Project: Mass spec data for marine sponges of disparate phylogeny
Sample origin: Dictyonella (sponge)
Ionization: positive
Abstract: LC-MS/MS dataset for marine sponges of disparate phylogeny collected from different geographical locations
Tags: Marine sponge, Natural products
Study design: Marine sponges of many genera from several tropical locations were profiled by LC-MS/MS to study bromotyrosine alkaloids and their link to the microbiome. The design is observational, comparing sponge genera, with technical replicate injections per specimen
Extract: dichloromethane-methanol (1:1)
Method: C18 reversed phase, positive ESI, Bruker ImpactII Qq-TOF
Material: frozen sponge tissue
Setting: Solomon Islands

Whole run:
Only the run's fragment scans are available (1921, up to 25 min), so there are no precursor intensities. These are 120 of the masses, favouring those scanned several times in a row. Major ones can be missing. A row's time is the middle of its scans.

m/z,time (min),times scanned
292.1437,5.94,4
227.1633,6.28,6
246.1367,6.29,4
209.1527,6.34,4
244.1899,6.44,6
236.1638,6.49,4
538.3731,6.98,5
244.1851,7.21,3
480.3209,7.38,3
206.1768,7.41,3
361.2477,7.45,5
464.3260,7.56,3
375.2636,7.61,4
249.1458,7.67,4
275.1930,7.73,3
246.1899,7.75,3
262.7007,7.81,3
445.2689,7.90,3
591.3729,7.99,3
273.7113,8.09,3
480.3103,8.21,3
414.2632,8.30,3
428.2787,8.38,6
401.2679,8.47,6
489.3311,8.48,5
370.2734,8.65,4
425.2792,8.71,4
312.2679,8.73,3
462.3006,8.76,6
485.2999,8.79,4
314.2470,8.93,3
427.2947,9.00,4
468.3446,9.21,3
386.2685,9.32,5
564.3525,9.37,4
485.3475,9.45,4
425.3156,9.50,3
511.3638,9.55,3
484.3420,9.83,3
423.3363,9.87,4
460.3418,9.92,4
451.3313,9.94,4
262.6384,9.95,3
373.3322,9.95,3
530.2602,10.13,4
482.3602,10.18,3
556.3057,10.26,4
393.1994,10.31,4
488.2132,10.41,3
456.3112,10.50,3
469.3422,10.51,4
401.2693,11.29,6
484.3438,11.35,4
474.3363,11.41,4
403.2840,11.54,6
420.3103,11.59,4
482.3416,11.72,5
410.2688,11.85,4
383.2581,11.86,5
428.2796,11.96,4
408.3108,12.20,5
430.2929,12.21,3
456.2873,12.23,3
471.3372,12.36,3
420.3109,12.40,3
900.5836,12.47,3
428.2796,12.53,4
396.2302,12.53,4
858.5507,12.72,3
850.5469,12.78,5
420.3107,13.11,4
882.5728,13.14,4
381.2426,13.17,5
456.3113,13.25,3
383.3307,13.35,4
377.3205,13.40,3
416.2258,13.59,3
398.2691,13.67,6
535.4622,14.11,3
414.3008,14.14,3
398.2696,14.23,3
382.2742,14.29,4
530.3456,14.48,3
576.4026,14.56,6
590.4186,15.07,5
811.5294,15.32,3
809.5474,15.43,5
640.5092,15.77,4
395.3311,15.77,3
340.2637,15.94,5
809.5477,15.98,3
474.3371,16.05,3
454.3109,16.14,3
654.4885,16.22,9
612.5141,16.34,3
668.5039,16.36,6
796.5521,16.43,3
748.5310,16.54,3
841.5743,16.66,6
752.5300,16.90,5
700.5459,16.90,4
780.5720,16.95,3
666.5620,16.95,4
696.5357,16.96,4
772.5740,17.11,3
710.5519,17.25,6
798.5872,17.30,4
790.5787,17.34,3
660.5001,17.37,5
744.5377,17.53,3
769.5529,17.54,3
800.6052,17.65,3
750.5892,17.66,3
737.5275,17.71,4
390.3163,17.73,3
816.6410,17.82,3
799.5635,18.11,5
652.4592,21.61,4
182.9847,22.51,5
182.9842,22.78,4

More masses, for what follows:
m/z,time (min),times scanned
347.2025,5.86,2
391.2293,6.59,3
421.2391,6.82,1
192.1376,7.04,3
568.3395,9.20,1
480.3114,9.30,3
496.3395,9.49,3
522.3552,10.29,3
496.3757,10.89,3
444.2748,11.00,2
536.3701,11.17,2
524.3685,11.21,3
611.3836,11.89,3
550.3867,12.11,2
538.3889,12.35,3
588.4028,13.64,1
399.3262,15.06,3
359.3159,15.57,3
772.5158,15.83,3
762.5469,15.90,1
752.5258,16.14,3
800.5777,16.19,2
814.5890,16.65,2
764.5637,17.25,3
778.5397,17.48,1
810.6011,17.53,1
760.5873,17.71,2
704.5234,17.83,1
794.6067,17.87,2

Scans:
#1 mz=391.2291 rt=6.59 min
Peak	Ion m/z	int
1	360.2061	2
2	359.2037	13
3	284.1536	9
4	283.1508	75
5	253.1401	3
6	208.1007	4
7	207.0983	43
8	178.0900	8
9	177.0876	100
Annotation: [M+H]+, C15H30N6O6, COCN(COC)c1nc(N(COC)COC)nc(N(COC)COC)n1, Hexa(methoxymethyl)melamine [level 2]. Class: Organic nitrogen compounds > Organonitrogen compounds.
Peak assignments:
359.2037 C14H27N6O5+ (CH4O lost)
253.1401 C9H21N2O6+

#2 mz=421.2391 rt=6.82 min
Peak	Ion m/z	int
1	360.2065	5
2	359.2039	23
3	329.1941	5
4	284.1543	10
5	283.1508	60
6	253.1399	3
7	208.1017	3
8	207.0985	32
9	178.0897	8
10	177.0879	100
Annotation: Likely COCOCN(COC)c1nc(N(COC)COC)nc(N(COC)COC)n1 (C16H32N6O7, [M+H]+). Likely class: Organonitrogen compounds.
Peak assignments:
359.2039 C14H27N6O5+ (C2H6O2 lost)
329.1941 C13H25N6O4+ (C3H8O3 lost)
283.1508 C10H23N2O7+
Ranked candidates for C16H32N6O7 [M+H]+:
COCOCN(COC)c1nc(N(COC)COC)nc(N(COC)COC)n1: 75%
not listed: 25%

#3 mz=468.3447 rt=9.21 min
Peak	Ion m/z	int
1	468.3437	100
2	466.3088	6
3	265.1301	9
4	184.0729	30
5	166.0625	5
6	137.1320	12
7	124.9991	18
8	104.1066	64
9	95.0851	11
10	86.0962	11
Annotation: Probably LPC O-15:0, C23H50NO6P, as [M+H]+.
Peak assignments:
468.3437 C23H51NO6P+ (precursor)
184.0729 C5H15NO4P+
166.0625 C5H13NO3P+
124.9991 C2H6O4P+
104.1066 C5H14NO+
95.0851 C7H11+
86.0962 C5H12N+

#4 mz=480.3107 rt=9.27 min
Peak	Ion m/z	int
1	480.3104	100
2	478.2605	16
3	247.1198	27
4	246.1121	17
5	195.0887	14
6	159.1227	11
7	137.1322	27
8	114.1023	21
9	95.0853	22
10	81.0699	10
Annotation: [M+H]+ of LPC 15:1, C23H46NO7P (rule-based lipid annotation).
Peak assignments:
480.3104 C23H47NO7P+ (precursor)
246.1121 C14H16NO3+
95.0853 C7H11+
81.0699 C6H9+

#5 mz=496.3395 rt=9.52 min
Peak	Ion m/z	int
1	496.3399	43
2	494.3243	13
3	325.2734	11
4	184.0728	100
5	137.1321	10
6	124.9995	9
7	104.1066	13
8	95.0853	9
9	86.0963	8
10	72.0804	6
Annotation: Lipid: LPC 16:0 (C24H50NO7P, [M+H]+). Branching and the place of the chain on the backbone are not determined.
Peak assignments:
496.3399 C24H51NO7P+ (precursor)
325.2734 C20H37O3+
184.0728 C5H15NO4P+
124.9995 C2H6O4P+
104.1066 C5H14NO+
95.0853 C7H11+
86.0963 C5H12N+
72.0804 C4H10N+

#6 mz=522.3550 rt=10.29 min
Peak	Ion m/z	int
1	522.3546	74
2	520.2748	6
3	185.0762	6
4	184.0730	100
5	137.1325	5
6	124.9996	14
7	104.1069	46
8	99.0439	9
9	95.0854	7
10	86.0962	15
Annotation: LPC 18:1, C26H52NO7P, [M+H]+; lysophosphatidylcholine by its class-specific fragments.
Peak assignments:
522.3546 C26H53NO7P+ (precursor)
184.0730 C5H15NO4P+
124.9996 C2H6O4P+
104.1069 C5H14NO+
99.0439 C5H7O2+
95.0854 C7H11+
86.0962 C5H12N+

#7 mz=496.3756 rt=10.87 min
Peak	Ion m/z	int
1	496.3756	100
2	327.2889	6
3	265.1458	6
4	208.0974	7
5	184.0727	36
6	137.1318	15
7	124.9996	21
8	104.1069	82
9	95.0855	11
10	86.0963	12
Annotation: Probably LPC O-17:0, C25H54NO6P, as [M+H]+.
Peak assignments:
496.3756 C25H55NO6P+ (precursor)
327.2889 C20H39O3+
184.0727 C5H15NO4P+
124.9996 C2H6O4P+
104.1069 C5H14NO+
95.0855 C7H11+
86.0963 C5H12N+

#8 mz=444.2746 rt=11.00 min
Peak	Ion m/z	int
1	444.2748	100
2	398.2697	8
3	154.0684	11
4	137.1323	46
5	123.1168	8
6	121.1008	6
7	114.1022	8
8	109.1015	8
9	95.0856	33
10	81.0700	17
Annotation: Tentatively CC(C)C1=CC23CCC4C(C)(C(=O)O)CCCC4(C)C2CC1C1C(=O)N(CCO)C(=O)C13 or a related isomer (C26H37NO5, [M+H]+).
Peak assignments:
444.2748 C26H38NO5+ (precursor)
398.2697 C25H36NO3+ (CH2O2 lost)
109.1015 C8H13+
95.0856 C7H11+
81.0700 C6H9+
Ranked candidates for C26H37NO5 [M+H]+:
CC(C)C1=CC23CCC4C(C)(C(=O)O)CCCC4(C)C2CC1C1C(=O)N(CCO)C(=O)C13: 35%
C=C1C(C)CCCC1(C)CCC(C)=CCC1=C(O)C(NC(C(=O)O)C(C)C)=CC(=O)C1=O: 6%
Ascosetin, CC(=CC(=O)O)C1C(C)=CC2CC(C)CCC2C1(C)C(O)=C1C(=O)NC(CC(C)C)C1=O: 4%
Pyrrolocin B, CC1=CC2CC(C)CCC2C(C)(C(O)=C2C(=O)NC(CO)C2=O)C1C=CC=CCC(C)O: 3%
not listed: 52%

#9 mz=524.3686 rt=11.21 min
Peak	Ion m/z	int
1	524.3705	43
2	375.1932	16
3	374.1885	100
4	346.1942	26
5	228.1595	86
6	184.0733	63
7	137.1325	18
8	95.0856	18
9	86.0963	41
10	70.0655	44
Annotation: Lipid: LPC 18:0 (C26H54NO7P, [M+H]+). Branching and the place of the chain on the backbone are not determined.
Peak assignments:
524.3705 C26H55NO7P+ (precursor)
228.1595 C12H22NO3+
184.0733 C5H15NO4P+
95.0856 C7H11+
86.0963 C5H12N+
70.0655 C4H8N+

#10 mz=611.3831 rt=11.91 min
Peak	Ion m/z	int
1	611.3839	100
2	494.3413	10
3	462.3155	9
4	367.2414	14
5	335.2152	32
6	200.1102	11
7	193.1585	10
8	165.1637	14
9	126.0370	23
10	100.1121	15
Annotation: Likely CCCC(CCC(C)C1OC(=O)C(C)NC(=O)C(C(C)CC)N(C)C(=O)C2(C)CSC(=N2)C(C)NC(=O)C1(C)C)OC or a close isomer (C31H54N4O6S, [M+H]+). Likely class: Peptidomimetics.
Peak assignments:
611.3839 C31H55N4O6S+ (precursor)
462.3155 C26H44N3O2S+
367.2414 C20H35N2O2S+
200.1102 C10H18NOS+
193.1585 C13H21O+
165.1637 C12H21+
126.0370 C6H8NS+
100.1121 C6H14N+

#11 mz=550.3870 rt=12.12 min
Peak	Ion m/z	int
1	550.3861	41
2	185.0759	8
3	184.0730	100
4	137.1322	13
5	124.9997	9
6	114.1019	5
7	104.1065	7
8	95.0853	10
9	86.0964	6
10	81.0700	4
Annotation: Fragments are those of a lysophosphatidylcholine. Mass fits LPC 20:1, C28H56NO7P, as [M+H]+.
Peak assignments:
550.3861 C28H57NO7P+ (precursor)
184.0730 C5H15NO4P+
124.9997 C2H6O4P+
104.1065 C5H14NO+
95.0853 C7H11+
86.0964 C5H12N+

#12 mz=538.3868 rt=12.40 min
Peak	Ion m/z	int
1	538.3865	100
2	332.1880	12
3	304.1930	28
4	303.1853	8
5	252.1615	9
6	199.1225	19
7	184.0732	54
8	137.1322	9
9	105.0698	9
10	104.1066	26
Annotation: Level 3: LPC 19:0 | C27H56NO7P | [M+H]+. Branching and the place of the chain on the backbone are not determined.
Peak assignments:
538.3865 C27H57NO7P+ (precursor)
184.0732 C5H15NO4P+
105.0698 C8H9+
104.1066 C5H14NO+

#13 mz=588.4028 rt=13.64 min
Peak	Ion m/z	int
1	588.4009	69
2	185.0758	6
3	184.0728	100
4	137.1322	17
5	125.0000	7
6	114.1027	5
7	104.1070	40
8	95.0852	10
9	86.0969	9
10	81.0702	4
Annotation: lysophosphatidylcholine; LPC 23:3; C31H58NO7P; [M+H]+.
Peak assignments:
588.4009 C31H59NO7P+ (precursor)
184.0728 C5H15NO4P+
125.0000 C2H6O4P+
104.1070 C5H14NO+
95.0852 C7H11+
86.0969 C5H12N+
81.0702 C6H9+

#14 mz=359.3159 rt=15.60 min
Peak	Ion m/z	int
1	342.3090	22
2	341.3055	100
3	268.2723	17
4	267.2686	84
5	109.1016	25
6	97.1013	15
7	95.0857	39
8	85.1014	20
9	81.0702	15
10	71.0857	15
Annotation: C21H42O4, [M+H]+: MG 18:0 or an isomer (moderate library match).
Peak assignments:
341.3055 C21H41O3+ (H2O lost)
267.2686 C18H35O+ (C3H8O3 lost)
109.1016 C8H13+
97.1013 C7H13+
95.0857 C7H11+
85.1014 C6H13+
81.0702 C6H9+
71.0857 C5H11+

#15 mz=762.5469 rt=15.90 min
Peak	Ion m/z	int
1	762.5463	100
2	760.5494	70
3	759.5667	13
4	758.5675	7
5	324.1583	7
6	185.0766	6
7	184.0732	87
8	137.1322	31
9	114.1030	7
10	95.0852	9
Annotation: Level 3: PC O-36:7 | C44H76NO7P | [M+H]+.
Peak assignments:
762.5463 C44H77NO7P+ (precursor)
184.0732 C5H15NO4P+
95.0852 C7H11+

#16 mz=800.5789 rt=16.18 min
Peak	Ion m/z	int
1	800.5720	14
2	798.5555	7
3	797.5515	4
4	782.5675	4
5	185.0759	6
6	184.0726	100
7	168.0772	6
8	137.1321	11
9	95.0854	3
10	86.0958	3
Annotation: Probably PC 36:3;O, C44H82NO9P, as [M+H]+.
Peak assignments:
800.5720 C44H83NO9P+ (precursor)
184.0726 C5H15NO4P+
168.0772 C5H15NO3P+

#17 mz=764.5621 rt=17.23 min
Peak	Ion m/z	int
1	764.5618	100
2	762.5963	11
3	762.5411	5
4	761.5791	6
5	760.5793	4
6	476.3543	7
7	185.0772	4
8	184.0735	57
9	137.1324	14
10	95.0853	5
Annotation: Lipid: PC O-36:6 (C44H78NO7P, [M+H]+).
Peak assignments:
764.5618 C44H79NO7P+ (precursor)
184.0735 C5H15NO4P+
95.0853 C7H11+

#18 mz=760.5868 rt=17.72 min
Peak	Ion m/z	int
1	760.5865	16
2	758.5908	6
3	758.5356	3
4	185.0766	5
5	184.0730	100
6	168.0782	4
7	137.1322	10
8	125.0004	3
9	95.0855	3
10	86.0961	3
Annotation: [M+H]+ of PC 34:1, C42H82NO8P (rule-based lipid annotation). Sum composition; the individual chains are not resolved.
Peak assignments:
760.5865 C42H83NO8P+ (precursor)
184.0730 C5H15NO4P+

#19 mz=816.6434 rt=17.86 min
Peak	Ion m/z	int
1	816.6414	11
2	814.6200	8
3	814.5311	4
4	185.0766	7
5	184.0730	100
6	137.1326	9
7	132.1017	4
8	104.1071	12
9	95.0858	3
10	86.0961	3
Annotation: PC 38:1, C46H90NO8P, [M+H]+; phosphatidylcholine by its class-specific fragments.
Peak assignments:
816.6414 C46H91NO8P+ (precursor)
184.0730 C5H15NO4P+
104.1071 C5H14NO+

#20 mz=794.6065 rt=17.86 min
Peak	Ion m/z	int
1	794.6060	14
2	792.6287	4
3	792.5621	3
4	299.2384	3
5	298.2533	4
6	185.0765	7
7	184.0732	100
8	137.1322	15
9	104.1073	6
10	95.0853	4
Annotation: ether phosphatidylcholine; PC O-38:5; C46H84NO7P; [M+H]+.
Peak assignments:
794.6060 C46H85NO7P+ (precursor)
184.0732 C5H15NO4P+
104.1073 C5H14NO+

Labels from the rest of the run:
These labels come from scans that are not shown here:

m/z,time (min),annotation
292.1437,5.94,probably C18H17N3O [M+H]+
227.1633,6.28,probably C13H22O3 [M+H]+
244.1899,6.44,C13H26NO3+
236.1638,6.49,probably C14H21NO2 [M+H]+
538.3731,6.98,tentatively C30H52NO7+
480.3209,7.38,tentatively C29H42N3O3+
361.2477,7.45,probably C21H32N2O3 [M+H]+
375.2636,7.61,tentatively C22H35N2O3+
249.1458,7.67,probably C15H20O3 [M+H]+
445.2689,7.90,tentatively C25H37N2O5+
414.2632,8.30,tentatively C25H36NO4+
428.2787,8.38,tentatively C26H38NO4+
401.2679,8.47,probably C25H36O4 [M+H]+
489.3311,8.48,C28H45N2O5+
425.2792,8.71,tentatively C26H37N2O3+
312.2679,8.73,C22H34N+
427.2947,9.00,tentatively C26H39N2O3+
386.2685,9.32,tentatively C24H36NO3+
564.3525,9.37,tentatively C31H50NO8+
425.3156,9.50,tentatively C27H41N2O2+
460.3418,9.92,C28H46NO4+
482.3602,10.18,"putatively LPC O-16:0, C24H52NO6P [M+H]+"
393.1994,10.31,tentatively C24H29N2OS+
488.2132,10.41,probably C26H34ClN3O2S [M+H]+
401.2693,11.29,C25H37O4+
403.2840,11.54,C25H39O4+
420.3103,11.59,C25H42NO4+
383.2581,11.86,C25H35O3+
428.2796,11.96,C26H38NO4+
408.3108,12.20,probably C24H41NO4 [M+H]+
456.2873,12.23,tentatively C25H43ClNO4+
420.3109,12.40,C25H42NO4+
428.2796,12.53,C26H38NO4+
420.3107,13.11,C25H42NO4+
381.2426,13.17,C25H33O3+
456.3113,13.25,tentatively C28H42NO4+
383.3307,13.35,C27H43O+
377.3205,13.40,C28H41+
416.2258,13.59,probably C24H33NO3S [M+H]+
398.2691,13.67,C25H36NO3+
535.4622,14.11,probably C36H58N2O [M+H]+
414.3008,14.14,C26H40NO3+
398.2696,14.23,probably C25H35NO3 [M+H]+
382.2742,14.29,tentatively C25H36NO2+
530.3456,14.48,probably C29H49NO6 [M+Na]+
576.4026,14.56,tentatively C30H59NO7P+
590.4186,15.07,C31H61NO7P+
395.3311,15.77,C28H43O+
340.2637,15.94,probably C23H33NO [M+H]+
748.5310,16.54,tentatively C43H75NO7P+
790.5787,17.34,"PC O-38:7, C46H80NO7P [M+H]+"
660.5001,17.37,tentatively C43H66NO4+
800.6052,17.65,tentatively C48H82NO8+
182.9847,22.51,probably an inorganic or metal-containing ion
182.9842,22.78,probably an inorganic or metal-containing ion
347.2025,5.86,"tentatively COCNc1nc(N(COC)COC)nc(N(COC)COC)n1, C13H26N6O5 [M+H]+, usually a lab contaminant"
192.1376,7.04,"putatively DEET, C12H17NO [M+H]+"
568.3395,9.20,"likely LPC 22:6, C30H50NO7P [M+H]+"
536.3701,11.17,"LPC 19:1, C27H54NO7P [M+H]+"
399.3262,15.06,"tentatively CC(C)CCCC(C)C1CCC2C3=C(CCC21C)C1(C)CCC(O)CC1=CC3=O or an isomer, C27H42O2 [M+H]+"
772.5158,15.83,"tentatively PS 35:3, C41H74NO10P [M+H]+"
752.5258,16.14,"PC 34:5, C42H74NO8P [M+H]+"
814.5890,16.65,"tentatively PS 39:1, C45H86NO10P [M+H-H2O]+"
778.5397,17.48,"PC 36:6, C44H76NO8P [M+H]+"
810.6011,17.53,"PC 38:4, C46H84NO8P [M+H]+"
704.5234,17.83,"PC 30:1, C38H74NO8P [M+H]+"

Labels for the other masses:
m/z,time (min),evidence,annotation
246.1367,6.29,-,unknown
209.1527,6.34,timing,probably [M+H-H2O]+ of the molecule that gives 227.1633 (C13H22O3)
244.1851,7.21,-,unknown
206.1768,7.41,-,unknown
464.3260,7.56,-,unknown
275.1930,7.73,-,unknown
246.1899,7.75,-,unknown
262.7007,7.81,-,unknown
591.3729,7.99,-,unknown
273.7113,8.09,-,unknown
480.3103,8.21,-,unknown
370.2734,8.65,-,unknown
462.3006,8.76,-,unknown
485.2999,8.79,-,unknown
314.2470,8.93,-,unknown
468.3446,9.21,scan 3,"likely LPC O-15:0, C23H50NO6P [M+H]+"
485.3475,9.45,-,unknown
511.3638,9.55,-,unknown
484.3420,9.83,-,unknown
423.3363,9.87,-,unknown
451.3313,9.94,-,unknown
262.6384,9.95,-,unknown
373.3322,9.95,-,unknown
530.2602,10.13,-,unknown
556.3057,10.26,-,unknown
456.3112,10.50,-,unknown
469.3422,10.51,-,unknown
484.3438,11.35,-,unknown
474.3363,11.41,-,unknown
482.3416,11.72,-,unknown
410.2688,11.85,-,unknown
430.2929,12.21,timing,probably [M+Na]+ of the molecule that gives 408.3108 (C24H41NO4)
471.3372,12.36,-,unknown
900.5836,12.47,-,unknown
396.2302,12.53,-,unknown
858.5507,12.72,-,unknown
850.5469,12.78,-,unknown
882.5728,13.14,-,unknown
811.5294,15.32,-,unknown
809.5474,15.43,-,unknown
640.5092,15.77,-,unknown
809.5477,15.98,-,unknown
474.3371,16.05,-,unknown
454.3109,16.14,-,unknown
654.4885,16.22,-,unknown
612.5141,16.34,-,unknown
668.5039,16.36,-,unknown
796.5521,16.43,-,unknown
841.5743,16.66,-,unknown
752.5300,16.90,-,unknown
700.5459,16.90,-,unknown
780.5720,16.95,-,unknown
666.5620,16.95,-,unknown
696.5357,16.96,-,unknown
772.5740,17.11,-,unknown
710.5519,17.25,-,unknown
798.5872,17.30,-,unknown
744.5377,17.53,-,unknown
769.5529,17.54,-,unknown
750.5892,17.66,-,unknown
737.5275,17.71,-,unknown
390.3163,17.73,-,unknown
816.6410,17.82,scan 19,"PC 38:1, C46H90NO8P [M+H]+"
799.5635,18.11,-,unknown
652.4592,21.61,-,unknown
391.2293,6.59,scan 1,"putatively Hexa(methoxymethyl)melamine, C15H30N6O6 [M+H]+, usually a lab contaminant"
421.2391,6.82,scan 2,"likely COCOCN(COC)c1nc(N(COC)COC)nc(N(COC)COC)n1, C16H32N6O7 [M+H]+, usually a lab contaminant"
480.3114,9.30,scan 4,"LPC 15:1, C23H46NO7P [M+H]+"
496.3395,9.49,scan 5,"LPC 16:0, C24H50NO7P [M+H]+"
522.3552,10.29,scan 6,"LPC 18:1, C26H52NO7P [M+H]+"
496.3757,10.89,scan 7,"likely LPC O-17:0, C25H54NO6P [M+H]+"
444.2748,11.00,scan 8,"tentatively CC(C)C1=CC23CCC4C(C)(C(=O)O)CCCC4(C)C2CC1C1C(=O)N(CCO)C(=O)C13 or an isomer, C26H37NO5 [M+H]+"
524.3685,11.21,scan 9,"LPC 18:0, C26H54NO7P [M+H]+"
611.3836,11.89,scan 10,"likely CCCC(CCC(C)C1OC(=O)C(C)NC(=O)C(C(C)CC)N(C)C(=O)C2(C)CSC(=N2)C(C)NC(=O)C1(C)C)OC or an isomer, C31H54N4O6S [M+H]+"
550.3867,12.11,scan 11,"LPC 20:1, C28H56NO7P [M+H]+"
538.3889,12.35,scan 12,"LPC 19:0, C27H56NO7P [M+H]+"
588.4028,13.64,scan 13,"LPC 23:3, C31H58NO7P [M+H]+"
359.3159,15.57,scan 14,"tentatively MG 18:0 or an isomer, C21H42O4 [M+H]+"
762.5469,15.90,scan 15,"PC O-36:7, C44H76NO7P [M+H]+"
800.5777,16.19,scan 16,"likely PC 36:3;O, C44H82NO9P [M+H]+"
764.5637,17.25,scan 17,"PC O-36:6, C44H78NO7P [M+H]+"
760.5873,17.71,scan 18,"PC 34:1, C42H82NO8P [M+H]+"
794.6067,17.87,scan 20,"PC O-38:5, C46H84NO7P [M+H]+"

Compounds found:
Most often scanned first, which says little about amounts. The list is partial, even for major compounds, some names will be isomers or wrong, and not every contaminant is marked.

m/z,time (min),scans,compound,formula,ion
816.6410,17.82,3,PC 38:1,C46H90NO8P,[M+H]+
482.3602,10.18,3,putatively LPC O-16:0,C24H52NO6P,[M+H]+
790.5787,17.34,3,PC O-38:7,C46H80NO7P,[M+H]+
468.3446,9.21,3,likely LPC O-15:0,C23H50NO6P,[M+H]+
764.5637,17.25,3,PC O-36:6,C44H78NO7P,[M+H]+
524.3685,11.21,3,LPC 18:0,C26H54NO7P,[M+H]+
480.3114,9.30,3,LPC 15:1,C23H46NO7P,[M+H]+
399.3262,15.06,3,tentatively CC(C)CCCC(C)C1CCC2C3=C(CCC21C)C1(C)CCC(O)CC1=CC3=O or an isomer,C27H42O2,[M+H]+
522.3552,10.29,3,LPC 18:1,C26H52NO7P,[M+H]+
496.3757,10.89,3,likely LPC O-17:0,C25H54NO6P,[M+H]+
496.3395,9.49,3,LPC 16:0,C24H50NO7P,[M+H]+
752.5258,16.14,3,PC 34:5,C42H74NO8P,[M+H]+
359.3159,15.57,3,tentatively MG 18:0 or an isomer,C21H42O4,[M+H]+
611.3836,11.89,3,likely CCCC(CCC(C)C1OC(=O)C(C)NC(=O)C(C(C)CC)N(C)C(=O)C2(C)CSC(=N2)C(C)NC(=O)C1(C)C)OC or an isomer,C31H54N4O6S,[M+H]+
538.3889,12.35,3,LPC 19:0,C27H56NO7P,[M+H]+
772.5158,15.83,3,tentatively PS 35:3,C41H74NO10P,[M+H]+
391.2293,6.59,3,"putatively Hexa(methoxymethyl)melamine, usually a lab contaminant",C15H30N6O6,[M+H]+
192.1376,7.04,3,putatively DEET,C12H17NO,[M+H]+
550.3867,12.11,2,LPC 20:1,C28H56NO7P,[M+H]+
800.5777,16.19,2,likely PC 36:3;O,C44H82NO9P,[M+H]+
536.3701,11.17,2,LPC 19:1,C27H54NO7P,[M+H]+
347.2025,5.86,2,"tentatively COCNc1nc(N(COC)COC)nc(N(COC)COC)n1, usually a lab contaminant",C13H26N6O5,[M+H]+
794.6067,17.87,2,PC O-38:5,C46H84NO7P,[M+H]+
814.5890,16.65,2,tentatively PS 39:1,C45H86NO10P,[M+H-H2O]+
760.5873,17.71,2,PC 34:1,C42H82NO8P,[M+H]+
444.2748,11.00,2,tentatively CC(C)C1=CC23CCC4C(C)(C(=O)O)CCCC4(C)C2CC1C1C(=O)N(CCO)C(=O)C13 or an isomer,C26H37NO5,[M+H]+
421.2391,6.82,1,"likely COCOCN(COC)c1nc(N(COC)COC)nc(N(COC)COC)n1, usually a lab contaminant",C16H32N6O7,[M+H]+
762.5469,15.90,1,PC O-36:7,C44H76NO7P,[M+H]+
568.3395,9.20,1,likely LPC 22:6,C30H50NO7P,[M+H]+
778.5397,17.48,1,PC 36:6,C44H76NO8P,[M+H]+
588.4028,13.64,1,LPC 23:3,C31H58NO7P,[M+H]+
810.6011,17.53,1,PC 38:4,C46H84NO8P,[M+H]+
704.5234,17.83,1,PC 30:1,C38H74NO8P,[M+H]+